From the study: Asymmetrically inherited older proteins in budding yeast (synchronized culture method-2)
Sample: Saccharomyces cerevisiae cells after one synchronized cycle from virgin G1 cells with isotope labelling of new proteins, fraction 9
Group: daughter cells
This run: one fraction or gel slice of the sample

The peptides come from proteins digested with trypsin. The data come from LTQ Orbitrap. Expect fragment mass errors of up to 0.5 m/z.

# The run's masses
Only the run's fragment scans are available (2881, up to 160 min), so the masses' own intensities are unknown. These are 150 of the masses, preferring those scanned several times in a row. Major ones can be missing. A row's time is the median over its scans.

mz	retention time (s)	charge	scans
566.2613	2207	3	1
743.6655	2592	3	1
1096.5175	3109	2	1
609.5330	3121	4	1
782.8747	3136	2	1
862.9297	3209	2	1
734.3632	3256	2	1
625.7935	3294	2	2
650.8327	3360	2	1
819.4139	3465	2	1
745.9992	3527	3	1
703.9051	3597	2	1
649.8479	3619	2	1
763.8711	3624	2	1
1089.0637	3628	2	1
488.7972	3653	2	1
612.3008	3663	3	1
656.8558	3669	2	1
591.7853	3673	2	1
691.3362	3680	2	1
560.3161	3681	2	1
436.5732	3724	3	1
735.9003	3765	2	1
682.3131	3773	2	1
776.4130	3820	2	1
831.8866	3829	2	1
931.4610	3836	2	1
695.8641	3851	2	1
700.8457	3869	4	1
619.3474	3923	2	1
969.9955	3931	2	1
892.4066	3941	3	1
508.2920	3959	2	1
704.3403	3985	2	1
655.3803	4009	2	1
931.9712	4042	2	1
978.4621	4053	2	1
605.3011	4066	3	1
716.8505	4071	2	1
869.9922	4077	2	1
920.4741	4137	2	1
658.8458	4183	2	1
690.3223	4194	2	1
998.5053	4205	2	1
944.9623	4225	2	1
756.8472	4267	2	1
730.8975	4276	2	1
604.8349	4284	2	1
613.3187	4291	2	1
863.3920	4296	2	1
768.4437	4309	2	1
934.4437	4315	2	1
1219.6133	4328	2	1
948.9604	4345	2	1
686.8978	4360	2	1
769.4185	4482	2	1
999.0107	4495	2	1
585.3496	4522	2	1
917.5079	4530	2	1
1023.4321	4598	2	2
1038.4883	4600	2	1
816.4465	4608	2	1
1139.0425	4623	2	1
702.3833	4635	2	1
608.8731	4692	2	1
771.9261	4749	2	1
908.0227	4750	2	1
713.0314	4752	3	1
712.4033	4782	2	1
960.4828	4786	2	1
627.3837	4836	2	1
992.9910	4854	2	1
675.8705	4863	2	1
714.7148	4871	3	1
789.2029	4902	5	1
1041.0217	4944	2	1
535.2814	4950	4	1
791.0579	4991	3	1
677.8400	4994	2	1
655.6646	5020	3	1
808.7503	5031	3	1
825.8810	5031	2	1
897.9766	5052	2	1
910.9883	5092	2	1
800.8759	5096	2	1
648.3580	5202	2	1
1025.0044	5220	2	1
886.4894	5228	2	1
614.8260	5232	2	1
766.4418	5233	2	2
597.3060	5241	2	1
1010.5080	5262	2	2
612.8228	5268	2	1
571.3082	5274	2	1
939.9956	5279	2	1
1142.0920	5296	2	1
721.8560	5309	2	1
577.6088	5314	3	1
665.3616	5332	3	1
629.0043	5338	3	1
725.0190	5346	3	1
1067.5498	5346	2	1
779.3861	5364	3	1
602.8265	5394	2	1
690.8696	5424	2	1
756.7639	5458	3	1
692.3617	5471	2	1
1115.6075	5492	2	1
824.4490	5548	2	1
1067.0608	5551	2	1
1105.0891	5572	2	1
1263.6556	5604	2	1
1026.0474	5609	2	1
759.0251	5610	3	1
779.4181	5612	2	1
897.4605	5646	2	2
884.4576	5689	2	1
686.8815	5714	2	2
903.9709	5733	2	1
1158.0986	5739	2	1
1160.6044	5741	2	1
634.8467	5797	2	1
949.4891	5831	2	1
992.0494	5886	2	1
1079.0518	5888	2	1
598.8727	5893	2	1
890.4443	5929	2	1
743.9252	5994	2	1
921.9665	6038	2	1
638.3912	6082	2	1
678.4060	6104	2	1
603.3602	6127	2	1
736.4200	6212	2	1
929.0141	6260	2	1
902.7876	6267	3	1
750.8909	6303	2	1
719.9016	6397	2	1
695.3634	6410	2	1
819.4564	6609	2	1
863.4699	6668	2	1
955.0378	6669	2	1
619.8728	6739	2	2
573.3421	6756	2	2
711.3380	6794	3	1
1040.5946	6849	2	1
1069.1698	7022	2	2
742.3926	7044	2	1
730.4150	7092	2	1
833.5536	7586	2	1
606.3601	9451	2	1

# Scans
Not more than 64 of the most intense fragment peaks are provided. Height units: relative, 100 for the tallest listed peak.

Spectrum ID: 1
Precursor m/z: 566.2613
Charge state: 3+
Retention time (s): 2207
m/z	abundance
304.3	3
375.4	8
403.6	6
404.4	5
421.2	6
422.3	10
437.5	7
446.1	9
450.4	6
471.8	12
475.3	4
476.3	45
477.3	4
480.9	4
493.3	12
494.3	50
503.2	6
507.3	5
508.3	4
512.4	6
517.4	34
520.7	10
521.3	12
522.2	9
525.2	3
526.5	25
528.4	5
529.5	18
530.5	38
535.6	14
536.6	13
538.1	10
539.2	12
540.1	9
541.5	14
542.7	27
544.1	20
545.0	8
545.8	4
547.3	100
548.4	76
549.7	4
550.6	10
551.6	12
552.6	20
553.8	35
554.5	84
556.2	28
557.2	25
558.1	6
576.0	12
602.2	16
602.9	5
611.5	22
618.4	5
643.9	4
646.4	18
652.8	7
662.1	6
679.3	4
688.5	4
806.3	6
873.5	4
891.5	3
Identified fragments: 304.3 is y2 | 375.4 is y3 | 476.3 is y4 | 547.3 is y5 | 646.4 is y6 | 806.3 is y7 | 618.4 is b5 | 891.5 is b8 | 446.1 is b8++ | 526.5 is b9++ | 576.0 is b10++ | 611.5 is b11++ | 517.4 is b9-H2O++ or y14-H2O+++ | 477.3 is y4 13C
Proposed sequence: ETHHISGEC[+57.0215]VATAER (very strong, 99%)
Source protein: Argininosuccinate lyase (ARG4, P04076)

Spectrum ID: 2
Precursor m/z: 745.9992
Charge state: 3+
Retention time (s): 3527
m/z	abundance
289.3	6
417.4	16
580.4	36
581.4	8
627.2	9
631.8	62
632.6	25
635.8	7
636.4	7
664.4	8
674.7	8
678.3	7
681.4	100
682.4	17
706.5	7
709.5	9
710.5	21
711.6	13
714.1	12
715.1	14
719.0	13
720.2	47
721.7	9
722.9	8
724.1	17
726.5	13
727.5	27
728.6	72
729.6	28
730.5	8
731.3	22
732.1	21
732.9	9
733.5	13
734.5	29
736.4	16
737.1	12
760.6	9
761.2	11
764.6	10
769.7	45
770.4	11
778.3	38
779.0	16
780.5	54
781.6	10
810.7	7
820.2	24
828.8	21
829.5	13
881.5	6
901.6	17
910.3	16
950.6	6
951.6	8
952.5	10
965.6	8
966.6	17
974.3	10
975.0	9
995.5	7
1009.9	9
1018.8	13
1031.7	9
Identified fragments: 289.3 is y2 | 417.4 is y3 | 580.4 is y4 | 681.4 is y5 | 780.5 is y6 | 966.6 is y7 | 678.3 is y10++ | 714.1 is y11++ | 764.6 is y12++ | 1018.8 is y16++ | 709.5 is b6 | 881.5 is b8 | 995.5 is b9 | 635.8 is b11++ | 778.3 is b13++ | 1031.7 is b17++ | 664.4 is y5-NH3 | 720.2 is b12-H2O++ | 769.7 is b13-H2O++ | 901.6 is b15-H2O++ | 581.4 is y4 13C | 682.4 is y5 13C | 781.6 is y6 13C
Proposed sequence: TVQEHNTANDC[+57.0215]WVTYQNR (very strong, 99%)
Source protein: Ceramide very long chain fatty acid hydroxylase SCS7 (SCS7, Q03529)

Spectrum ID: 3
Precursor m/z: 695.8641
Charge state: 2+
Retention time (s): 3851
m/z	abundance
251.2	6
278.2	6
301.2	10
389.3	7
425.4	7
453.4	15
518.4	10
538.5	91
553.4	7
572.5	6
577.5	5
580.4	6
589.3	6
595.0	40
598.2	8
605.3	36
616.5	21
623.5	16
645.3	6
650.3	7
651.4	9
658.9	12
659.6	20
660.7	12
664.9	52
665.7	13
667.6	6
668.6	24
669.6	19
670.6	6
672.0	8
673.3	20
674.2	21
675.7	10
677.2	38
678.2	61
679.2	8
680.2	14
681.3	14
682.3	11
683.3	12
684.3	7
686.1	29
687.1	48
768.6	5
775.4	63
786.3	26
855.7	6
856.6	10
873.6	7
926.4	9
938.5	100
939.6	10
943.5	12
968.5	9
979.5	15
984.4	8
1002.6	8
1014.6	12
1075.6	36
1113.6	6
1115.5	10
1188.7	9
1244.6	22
Identified fragments: 389.3 is y3 | 518.4 is y4 | 605.3 is y5 | 775.4 is y7 | 938.5 is y8 | 1075.6 is y9 | 538.5 is y9++ | 1188.7 is y10 | 595.0 is y10++ | 645.3 is y11++ | 453.4 is b4 | 786.3 is b7 | 873.6 is b8 | 1002.6 is b9 | 1115.5 is b10 | 1244.6 is b11 | 598.2 is b5-H2O | 984.4 is b9-H2O | 425.4 is a4 | 687.1 is prec-H2O++ | 939.6 is y8 13C
Proposed sequence: TTLHYAVSELEK (very strong, 99%)
Source protein: Xanthine phosphoribosyltransferase 1 (XPT1, P47165)

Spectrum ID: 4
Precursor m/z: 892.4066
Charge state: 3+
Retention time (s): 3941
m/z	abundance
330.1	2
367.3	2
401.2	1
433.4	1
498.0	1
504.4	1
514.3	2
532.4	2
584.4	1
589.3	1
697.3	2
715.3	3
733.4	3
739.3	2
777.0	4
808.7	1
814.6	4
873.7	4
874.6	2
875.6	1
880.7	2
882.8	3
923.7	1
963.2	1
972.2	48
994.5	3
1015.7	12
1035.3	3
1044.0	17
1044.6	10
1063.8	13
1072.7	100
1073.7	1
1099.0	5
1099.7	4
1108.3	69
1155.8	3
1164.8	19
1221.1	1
Identified fragments: 994.5 is y9 | 972.2 is y18++ | 1015.7 is y19++ | 1044.0 is y20++ | 1072.7 is y21++ | 1108.3 is y22++ | 739.3 is y22+++ | 1164.8 is y23++ | 777.0 is y23+++ | 814.6 is y24+++ | 733.4 is b8 | 367.3 is b8++ | 1099.0 is y22-H2O++ | 514.3 is b5-H2O | 1063.8 is y21-H2O++ or a12
Proposed sequence: FSIIAGGSPSSSQEAFDSHGNTEHGR (strong, 90%)
Source protein: Vacuolar zinc transporter ZRC1 (ZRC1, P20107)

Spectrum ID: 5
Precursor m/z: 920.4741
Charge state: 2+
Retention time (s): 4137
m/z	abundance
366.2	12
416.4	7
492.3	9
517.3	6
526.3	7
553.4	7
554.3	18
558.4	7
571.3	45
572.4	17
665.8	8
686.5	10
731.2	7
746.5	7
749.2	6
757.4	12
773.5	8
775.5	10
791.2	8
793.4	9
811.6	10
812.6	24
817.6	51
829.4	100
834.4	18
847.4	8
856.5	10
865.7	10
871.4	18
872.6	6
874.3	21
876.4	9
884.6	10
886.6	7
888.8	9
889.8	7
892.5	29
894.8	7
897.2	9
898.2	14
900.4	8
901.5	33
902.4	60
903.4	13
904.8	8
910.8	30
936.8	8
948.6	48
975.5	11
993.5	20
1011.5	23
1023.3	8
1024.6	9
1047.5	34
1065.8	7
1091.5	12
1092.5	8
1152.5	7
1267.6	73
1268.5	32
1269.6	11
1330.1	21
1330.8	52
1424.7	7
Identified fragments: 948.6 is y9 | 1047.5 is y10 | 1330.8 is y13 | 793.4 is b8 | 892.5 is b9 | 492.3 is b5-H2O | 775.5 is b8-H2O
Proposed sequence: TAYSSPSVVLPSQTPDGK[+6.0201] (weak, 50%)
Source protein: Dolichyl-diphosphooligosaccharide--protein glycosyltransferase subunit STT3 (STT3, P39007), if the peptide is right

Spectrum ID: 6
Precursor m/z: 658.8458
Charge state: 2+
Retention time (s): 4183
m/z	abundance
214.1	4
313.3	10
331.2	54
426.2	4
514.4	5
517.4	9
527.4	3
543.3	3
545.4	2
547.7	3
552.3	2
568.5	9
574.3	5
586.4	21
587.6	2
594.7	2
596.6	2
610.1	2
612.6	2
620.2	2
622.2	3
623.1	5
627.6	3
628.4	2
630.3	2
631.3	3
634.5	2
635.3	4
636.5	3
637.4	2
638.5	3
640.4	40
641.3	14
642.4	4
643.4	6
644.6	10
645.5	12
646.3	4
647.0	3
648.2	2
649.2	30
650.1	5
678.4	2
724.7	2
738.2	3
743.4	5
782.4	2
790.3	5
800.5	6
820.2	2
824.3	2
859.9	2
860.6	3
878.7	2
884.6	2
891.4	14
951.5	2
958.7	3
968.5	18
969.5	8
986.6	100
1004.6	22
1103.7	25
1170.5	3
Identified fragments: 331.2 is y3 | 517.4 is y4 | 574.3 is y5 | 790.3 is y7 | 891.4 is y8 | 1004.6 is y9 | 1103.7 is y10 | 214.1 is b2 | 313.3 is b3 | 426.2 is b4 | 527.4 is b5 | 743.4 is b7 | 800.5 is b8 | 986.6 is b9 | 1170.5 is b11 | 643.4 is y6-H2O | 638.5 is b6-H2O | 782.4 is b8-H2O | 968.5 is b9-H2O
Proposed sequence: NVVITESGWPSK (very strong, 99%)
Source protein: Probable family 17 glucosidase SCW4 (SCW4, P53334)

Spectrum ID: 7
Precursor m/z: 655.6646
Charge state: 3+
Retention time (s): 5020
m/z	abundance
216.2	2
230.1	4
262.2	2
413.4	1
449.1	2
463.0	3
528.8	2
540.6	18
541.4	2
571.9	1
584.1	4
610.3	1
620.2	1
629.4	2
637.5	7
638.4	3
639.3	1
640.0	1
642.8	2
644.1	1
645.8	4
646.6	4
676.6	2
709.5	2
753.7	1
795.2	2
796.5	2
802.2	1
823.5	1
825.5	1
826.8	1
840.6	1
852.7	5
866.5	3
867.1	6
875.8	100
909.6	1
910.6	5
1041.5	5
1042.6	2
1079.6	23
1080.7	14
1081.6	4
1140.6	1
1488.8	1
Identified fragments: 910.6 is y8 | 1041.5 is y9 | 1140.6 is y10 | 875.8 is y15++ | 584.1 is y15+++ | 216.2 is b2 | 463.0 is b8++ | 528.8 is b9++ | 645.8 is b11++ | 852.7 is b15++ | 866.5 is y15-H2O++ | 1042.6 is y9 13C
Proposed sequence: SKPFIDHVMSFSIVDDK (very strong, 99%)
Source protein: Ribosome biogenesis protein BRX1 (BRX1, Q08235)

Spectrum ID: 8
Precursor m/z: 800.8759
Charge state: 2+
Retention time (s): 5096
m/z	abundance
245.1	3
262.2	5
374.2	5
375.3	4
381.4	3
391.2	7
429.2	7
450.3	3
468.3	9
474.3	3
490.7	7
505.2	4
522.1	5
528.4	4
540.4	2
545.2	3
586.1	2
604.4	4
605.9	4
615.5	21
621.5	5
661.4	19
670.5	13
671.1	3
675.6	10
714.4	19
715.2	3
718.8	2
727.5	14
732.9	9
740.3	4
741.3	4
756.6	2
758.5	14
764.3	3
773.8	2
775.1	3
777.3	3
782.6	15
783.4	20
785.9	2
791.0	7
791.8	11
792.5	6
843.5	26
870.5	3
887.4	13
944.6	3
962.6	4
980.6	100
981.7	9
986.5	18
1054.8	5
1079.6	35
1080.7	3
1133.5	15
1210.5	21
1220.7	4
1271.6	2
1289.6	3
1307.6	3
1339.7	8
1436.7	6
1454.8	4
Identified fragments: 381.4 is y3 | 468.3 is y4 | 615.5 is y5 | 714.4 is y6 | 843.5 is y7 | 980.6 is y8 | 1079.6 is y9 | 540.4 is y9++ | 1210.5 is y10 | 605.9 is y10++ | 1339.7 is y11 | 670.5 is y11++ | 727.5 is y12++ | 262.2 is b2 | 391.2 is b3 | 522.1 is b4 | 758.5 is b6 | 887.4 is b7 | 986.5 is b8 | 1133.5 is b9 | 1220.7 is b10 | 1307.6 is b11 | 1454.8 is b12 | 450.3 is y4-H2O | 962.6 is y8-H2O | 661.4 is y11-H2O++ | 245.1 is b2-NH3 | 374.2 is b3-NH3 | 505.2 is b4-NH3 | 604.4 is b5-NH3 | 740.3 is b6-H2O | 741.3 is b6-NH3 | 870.5 is b7-NH3 | 1289.6 is b11-H2O | 791.8 is prec-H2O++ | 715.2 is y6 13C | 981.7 is y8 13C | 1080.7 is y9 13C
Proposed sequence: FNEMVHEVFSSFK (very strong, 99%)
Source protein: Clustered mitochondria protein 1 (CLU1, Q03690)

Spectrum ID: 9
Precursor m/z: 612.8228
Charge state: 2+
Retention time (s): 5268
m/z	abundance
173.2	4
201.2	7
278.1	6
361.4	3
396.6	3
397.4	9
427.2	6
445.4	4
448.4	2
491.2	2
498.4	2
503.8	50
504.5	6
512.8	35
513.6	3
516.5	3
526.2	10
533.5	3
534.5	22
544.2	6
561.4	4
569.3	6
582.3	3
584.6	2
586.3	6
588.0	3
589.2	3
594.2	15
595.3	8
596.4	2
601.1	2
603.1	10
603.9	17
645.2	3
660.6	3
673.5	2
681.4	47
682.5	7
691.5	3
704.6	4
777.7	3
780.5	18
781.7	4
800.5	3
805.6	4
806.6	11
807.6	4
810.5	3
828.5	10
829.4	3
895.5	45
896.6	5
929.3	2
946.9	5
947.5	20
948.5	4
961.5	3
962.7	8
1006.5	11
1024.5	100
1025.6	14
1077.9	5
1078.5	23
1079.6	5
Identified fragments: 397.4 is y3 | 534.5 is y4 | 681.4 is y5 | 780.5 is y6 | 895.5 is y7 | 448.4 is y7++ | 1024.5 is y8 | 512.8 is y8++ | 201.2 is b2 | 445.4 is b4 | 691.5 is b6 | 828.5 is b7 | 1006.5 is y8-H2O | 503.8 is y8-H2O++ | 427.2 is b4-H2O | 526.2 is b5-H2O | 673.5 is b6-H2O | 810.5 is b7-H2O | 173.2 is a2 | 603.9 is prec-H2O++ | 682.5 is y5 13C | 781.7 is y6 13C | 829.4 is b7 13C | 896.6 is y7 13C | 1025.6 is y8 13C
Proposed sequence: SIEDVFHLMK[+6.0201] (very strong, 99%)
Source protein: Eukaryotic translation initiation factor 3 subunit A (RPG1, P38249)

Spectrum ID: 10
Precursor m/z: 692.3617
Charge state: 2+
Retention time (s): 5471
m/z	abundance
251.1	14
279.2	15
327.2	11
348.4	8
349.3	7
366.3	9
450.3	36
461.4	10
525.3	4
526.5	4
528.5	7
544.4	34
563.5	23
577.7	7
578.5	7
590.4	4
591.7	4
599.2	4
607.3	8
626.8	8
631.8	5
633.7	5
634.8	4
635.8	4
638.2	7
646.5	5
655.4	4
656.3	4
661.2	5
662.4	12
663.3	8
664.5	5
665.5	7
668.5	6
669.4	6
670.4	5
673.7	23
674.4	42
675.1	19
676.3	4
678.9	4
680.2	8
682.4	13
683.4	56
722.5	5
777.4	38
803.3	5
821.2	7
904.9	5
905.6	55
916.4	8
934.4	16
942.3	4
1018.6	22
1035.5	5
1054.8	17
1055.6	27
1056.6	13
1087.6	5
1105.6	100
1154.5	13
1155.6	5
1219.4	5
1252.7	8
Identified fragments: 450.3 is y4 | 563.5 is y5 | 662.4 is y6 | 777.4 is y7 | 905.6 is y8 | 1018.6 is y9 | 1105.6 is y10 | 1252.7 is y11 | 626.8 is y11++ | 279.2 is b2 | 366.3 is b3 | 607.3 is b5 | 934.4 is b8 | 1035.5 is b9 | 1087.6 is y10-H2O | 544.4 is y10-H2O++ | 461.4 is b4-H2O | 590.4 is b5-NH3 | 803.3 is b7-H2O | 916.4 is b8-H2O | 251.1 is a2 | 683.4 is prec-H2O++
Proposed sequence: MFSLQDVITTTK (very strong, 99%)
Source protein: Ergosterol biosynthetic protein 28 (ERG28, P40030)

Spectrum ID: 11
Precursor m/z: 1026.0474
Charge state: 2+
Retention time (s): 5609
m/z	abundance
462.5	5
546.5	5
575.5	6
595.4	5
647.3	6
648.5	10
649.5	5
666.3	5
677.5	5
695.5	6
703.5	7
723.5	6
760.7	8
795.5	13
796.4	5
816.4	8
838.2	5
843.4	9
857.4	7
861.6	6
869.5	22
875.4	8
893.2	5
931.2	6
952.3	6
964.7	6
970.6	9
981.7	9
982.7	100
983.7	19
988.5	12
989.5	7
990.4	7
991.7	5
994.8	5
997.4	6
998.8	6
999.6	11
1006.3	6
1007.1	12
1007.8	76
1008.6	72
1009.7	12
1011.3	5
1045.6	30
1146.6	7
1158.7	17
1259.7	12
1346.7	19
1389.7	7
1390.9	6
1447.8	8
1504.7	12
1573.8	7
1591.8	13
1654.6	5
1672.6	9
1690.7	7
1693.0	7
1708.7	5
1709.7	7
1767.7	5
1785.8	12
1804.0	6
Identified fragments: 575.5 is y5 | 703.5 is y6 | 816.4 is y7 | 1045.6 is y9 | 1158.7 is y10 | 1259.7 is y11 | 1346.7 is y12 | 1447.8 is y13 | 1504.7 is y14 | 1591.8 is y15 | 1693.0 is y16 | 893.2 is b10 | 1006.3 is b11 | 1690.7 is b17 | 1804.0 is b18 | 1573.8 is y15-H2O | 981.7 is y19-H2O++ | 875.4 is b10-H2O | 988.5 is b11-H2O | 1672.6 is b17-H2O | 1785.8 is b18-H2O | 677.5 is a8 | 989.5 is b11-H2O 13C
Proposed sequence: ASSITSGTSTINDLQTLITK (very strong, 99%)
Source protein: Protein IVY1 (IVY1, Q04934)

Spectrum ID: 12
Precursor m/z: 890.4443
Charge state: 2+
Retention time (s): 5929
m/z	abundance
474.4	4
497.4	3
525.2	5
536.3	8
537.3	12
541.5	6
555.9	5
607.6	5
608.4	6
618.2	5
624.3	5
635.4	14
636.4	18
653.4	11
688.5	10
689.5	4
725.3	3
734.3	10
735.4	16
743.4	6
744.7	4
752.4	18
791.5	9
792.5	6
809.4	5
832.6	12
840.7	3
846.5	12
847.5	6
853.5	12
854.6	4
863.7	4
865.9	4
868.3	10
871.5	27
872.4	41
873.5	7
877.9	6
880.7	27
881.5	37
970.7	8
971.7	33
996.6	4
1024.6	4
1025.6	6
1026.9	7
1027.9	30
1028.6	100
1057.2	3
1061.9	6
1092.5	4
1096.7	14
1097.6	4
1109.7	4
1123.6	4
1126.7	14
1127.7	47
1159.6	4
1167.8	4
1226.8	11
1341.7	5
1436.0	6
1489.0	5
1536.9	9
Identified fragments: 688.5 is y5 | 971.7 is y8 | 1028.6 is y9 | 1127.7 is y10 | 1226.8 is y11 | 1341.7 is y12 | 1489.0 is y13 | 653.4 is b5 | 752.4 is b6 | 809.4 is b7 | 1092.5 is b10 | 1109.7 is y10-H2O | 536.3 is b4-H2O | 537.3 is b4-NH3 | 635.4 is b5-H2O | 636.4 is b5-NH3 | 734.3 is b6-H2O | 735.4 is b6-NH3 | 791.5 is b7-H2O | 881.5 is prec-H2O++ | 689.5 is y5 13C
Proposed sequence: QYFDVVGPSVFSC[+57.0215]LR[+6.0201] (very strong, 99%)
Source protein: eIF-2-alpha kinase activator GCN1 (GCN1, P33892)

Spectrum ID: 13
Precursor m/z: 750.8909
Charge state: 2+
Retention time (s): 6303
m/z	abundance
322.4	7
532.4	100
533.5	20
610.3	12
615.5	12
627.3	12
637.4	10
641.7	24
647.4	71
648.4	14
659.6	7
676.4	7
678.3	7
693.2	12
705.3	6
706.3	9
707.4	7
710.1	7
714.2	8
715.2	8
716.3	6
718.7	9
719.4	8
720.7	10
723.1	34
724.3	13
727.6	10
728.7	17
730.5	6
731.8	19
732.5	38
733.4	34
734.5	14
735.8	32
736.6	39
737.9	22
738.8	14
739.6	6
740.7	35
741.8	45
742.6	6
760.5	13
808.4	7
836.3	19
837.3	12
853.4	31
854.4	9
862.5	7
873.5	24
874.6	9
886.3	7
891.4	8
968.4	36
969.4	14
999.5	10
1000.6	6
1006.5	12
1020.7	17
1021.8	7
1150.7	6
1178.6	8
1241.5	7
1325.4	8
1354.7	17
Identified fragments: 615.5 is y5 | 728.7 is y6 | 891.4 is y7 | 1006.5 is y8 | 610.3 is b5 | 886.3 is b7 | 1241.5 is b10 | 1354.7 is b11 | 741.8 is prec-H2O++
Proposed sequence: SMYLDYLNQLIK (strong, 90%); else AFNM[+15.9949]FILDPIFR picked at isotope +1 (very weak, 5%)
The fragments do not clearly separate these candidates.
Source protein: RNA end formation protein 2 (REF2, P42073)

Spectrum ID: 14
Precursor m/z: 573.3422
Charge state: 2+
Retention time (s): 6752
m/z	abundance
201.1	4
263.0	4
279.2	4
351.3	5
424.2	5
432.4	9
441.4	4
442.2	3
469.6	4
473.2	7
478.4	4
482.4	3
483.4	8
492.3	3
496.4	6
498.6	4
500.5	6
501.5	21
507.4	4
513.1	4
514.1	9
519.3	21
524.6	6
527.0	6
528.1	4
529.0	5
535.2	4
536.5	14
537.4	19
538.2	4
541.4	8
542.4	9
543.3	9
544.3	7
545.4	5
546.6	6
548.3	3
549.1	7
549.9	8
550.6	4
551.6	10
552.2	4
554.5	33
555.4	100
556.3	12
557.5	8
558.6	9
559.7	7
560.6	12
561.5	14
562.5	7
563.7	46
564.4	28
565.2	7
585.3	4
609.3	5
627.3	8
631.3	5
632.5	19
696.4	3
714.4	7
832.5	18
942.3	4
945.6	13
Identified fragments: 432.4 is y4 | 519.3 is y5 | 632.5 is y6 | 832.5 is y8 | 945.6 is y9 | 201.1 is b2 | 514.1 is b5 | 627.3 is b6 | 714.4 is b7 | 496.4 is b5-H2O | 696.4 is b7-H2O | 564.4 is prec-H2O++
Proposed sequence: SLLSLLSDLGK (very strong, 99%)
Source protein: Serine/threonine-protein kinase TOR1 (TOR1, P35169) (or a close relative)

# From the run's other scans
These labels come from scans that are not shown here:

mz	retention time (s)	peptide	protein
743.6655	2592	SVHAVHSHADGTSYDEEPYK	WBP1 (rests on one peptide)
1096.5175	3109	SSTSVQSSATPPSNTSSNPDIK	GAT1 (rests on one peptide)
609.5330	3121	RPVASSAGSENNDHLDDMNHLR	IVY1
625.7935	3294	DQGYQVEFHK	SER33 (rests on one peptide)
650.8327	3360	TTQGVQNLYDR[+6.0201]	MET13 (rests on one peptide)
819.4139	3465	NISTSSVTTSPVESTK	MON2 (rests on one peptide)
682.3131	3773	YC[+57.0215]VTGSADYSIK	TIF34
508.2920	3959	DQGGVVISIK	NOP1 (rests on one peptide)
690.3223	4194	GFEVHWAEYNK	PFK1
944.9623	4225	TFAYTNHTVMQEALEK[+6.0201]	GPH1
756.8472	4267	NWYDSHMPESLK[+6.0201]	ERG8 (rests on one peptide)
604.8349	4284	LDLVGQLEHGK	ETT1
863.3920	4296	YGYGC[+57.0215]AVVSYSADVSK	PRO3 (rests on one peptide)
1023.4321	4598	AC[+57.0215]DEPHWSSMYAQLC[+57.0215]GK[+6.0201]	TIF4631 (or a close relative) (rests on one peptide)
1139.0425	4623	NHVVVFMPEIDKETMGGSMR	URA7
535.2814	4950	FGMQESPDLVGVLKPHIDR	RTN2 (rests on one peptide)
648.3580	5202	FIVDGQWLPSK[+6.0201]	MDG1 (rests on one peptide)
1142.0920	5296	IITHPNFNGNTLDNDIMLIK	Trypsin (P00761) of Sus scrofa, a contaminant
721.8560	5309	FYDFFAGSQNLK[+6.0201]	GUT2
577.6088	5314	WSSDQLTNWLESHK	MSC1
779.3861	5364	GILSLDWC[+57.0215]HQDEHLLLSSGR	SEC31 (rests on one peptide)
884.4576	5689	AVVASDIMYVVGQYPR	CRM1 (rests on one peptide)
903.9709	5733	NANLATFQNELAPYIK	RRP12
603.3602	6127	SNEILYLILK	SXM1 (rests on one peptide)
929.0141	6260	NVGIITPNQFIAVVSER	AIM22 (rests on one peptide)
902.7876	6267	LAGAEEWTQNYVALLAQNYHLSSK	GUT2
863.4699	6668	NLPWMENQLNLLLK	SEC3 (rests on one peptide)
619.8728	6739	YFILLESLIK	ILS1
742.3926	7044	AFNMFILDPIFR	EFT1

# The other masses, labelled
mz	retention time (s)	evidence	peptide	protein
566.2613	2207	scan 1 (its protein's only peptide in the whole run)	ETHHISGEC[+57.0215]VATAER	ARG4 (rests on one peptide)
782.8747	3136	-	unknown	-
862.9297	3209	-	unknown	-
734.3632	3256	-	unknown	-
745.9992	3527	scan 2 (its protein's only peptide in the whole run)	TVQEHNTANDC[+57.0215]WVTYQNR	SCS7 (rests on one peptide)
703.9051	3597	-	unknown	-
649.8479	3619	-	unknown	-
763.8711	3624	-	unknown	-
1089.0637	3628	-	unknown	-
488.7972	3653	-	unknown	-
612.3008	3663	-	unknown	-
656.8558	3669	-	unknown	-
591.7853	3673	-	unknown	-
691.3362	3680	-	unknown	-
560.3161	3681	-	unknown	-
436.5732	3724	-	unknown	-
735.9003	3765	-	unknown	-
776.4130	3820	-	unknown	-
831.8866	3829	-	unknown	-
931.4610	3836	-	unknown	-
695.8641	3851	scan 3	TTLHYAVSELEK	XPT1
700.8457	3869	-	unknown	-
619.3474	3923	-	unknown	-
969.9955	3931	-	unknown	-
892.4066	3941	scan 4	FSIIAGGSPSSSQEAFDSHGNTEHGR	ZRC1
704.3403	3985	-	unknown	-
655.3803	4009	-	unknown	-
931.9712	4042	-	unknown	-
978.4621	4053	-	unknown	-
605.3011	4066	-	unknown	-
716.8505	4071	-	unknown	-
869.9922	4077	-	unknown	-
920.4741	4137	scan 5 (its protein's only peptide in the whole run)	TAYSSPSVVLPSQTPDGK[+6.0201] (uncertain)	STT3, if the peptide is right (rests on one peptide)
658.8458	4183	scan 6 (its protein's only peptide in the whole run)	NVVITESGWPSK	SCW4 (rests on one peptide)
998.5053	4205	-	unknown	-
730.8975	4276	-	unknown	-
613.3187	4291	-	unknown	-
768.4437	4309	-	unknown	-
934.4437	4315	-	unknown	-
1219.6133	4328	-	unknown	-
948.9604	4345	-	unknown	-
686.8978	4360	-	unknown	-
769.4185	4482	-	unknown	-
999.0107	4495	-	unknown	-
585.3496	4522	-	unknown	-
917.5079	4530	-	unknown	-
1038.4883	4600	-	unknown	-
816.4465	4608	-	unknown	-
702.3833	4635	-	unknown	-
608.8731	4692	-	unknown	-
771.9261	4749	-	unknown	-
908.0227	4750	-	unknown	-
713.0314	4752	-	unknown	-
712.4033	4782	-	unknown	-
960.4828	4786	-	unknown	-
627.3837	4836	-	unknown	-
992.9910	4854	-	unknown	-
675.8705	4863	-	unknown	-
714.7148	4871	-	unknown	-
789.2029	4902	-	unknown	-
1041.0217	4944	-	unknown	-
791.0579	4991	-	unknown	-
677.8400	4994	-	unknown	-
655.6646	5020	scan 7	SKPFIDHVMSFSIVDDK	BRX1
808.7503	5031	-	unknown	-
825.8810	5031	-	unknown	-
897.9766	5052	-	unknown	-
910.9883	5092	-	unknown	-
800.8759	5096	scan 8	FNEMVHEVFSSFK	CLU1
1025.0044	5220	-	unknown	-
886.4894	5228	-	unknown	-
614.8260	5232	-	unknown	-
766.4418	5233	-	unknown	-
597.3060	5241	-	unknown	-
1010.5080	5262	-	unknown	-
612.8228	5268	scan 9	SIEDVFHLMK[+6.0201]	RPG1
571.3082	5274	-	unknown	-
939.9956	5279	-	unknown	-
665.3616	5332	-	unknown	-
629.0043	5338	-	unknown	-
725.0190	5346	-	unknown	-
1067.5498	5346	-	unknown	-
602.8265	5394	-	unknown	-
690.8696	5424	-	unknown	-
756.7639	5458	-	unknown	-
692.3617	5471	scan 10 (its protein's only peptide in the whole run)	MFSLQDVITTTK	ERG28 (rests on one peptide)
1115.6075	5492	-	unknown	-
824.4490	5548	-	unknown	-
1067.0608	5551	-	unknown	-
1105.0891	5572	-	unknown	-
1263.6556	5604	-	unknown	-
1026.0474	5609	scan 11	ASSITSGTSTINDLQTLITK	IVY1
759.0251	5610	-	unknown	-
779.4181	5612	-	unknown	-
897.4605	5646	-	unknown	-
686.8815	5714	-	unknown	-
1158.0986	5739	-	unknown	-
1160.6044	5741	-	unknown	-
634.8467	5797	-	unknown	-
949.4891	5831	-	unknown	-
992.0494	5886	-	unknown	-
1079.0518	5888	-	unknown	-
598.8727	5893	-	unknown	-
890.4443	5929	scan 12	QYFDVVGPSVFSC[+57.0215]LR[+6.0201]	GCN1
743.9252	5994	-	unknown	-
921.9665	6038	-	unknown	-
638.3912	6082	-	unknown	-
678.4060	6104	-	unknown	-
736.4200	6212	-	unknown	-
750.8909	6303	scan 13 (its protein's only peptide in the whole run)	SMYLDYLNQLIK	REF2 (rests on one peptide)
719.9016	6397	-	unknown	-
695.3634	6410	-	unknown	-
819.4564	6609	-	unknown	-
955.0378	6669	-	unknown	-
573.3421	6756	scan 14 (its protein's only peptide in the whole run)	SLLSLLSDLGK	TOR1 (or a close relative) (rests on one peptide)
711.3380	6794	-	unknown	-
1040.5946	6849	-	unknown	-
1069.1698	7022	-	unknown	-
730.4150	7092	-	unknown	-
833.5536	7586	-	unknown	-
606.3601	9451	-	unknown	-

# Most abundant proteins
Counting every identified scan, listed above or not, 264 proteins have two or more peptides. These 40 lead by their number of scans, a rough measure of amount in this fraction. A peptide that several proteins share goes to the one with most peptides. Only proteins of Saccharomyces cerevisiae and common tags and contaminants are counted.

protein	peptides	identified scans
Phosphoglycerate kinase (PGK1, P00560)	3	40
Pyruvate kinase 1 (CDC19, P00549)	6	29
Fructose-bisphosphate aldolase (FBA1, P14540)	6	29
Heat shock protein SSA1 (SSA1, P10591)	7	22
Enolase 1 (ENO1, P00924) (or a close relative)	2	21
Alcohol dehydrogenase 1 (ADH1, P00330)	3	20
Fatty acid synthase subunit alpha (FAS2, P19097)	11	15
Pyruvate decarboxylase isozyme 1 (PDC1, P06169)	4	13
Elongation factor 2 (EFT1, P32324)	8	10
Multifunctional protein URA2 (URA2, P07259)	9	9
Malate synthase 1 (MLS1, P30952)	6	9
Isoleucine--tRNA ligase, cytoplasmic (ILS1, P09436)	6	8
Flavohemoprotein (YHB1, P39676)	4	8
Hexokinase-2 (HXK2, P04807)	4	8
Homocitrate dehydratase, mitochondrial (ACO2, P39533)	3	8
ATP synthase subunit beta, mitochondrial (ATP2, P00830)	6	7
ATP synthase subunit alpha, mitochondrial (ATP1, P07251)	5	7
5-methyltetrahydropteroyltriglutamate--homocysteine methyltransferase (MET6, P05694)	5	7
Phosphoribosylformylglycinamidine synthase (ADE6, P38972)	5	7
ATP-dependent 6-phosphofructokinase subunit beta (PFK2, P16862)	4	7
Glucose-6-phosphate isomerase (PGI1, P12709)	4	7
Glyceraldehyde-3-phosphate dehydrogenase 3 (TDH3, P00359)	3	7
ATP-dependent 6-phosphofructokinase subunit alpha (PFK1, P16861)	6	6
ATP-dependent molecular chaperone HSP82 (HSP82, P02829) (or a close relative)	6	6
Ketol-acid reductoisomerase, mitochondrial (ILV5, P06168)	6	6
Fatty acid synthase subunit beta (FAS1, P07149)	6	6
Cystathionine beta-synthase (CYS4, P32582)	5	6
Ribosome-associated molecular chaperone SSB2 (SSB2, P40150)	5	6
Glycerol-3-phosphate dehydrogenase, mitochondrial (GUT2, P32191)	5	6
NAD-specific glutamate dehydrogenase (GDH2, P33327)	5	6
Import motor subunit, mitochondrial (SSC1, P0CS90)	5	6
Elongation factor 1-alpha (TEF1, P02994)	4	6
Ribosome-associated complex subunit SSZ1 (SSZ1, P38788)	4	6
Elongation factor 3A (YEF3, P16521)	4	6
Aconitate hydratase, mitochondrial (ACO1, P19414)	4	6
Histidine biosynthesis trifunctional protein (HIS4, P00815)	3	6
Glutamine--tRNA ligase (GLN4, P13188)	5	5
Heat shock protein 104 (HSP104, P31539)	5	5
Importin subunit beta-4 (KAP123, P40069)	5	5
Bifunctional purine biosynthetic protein ADE5,7 (ADE57, P07244)	5	5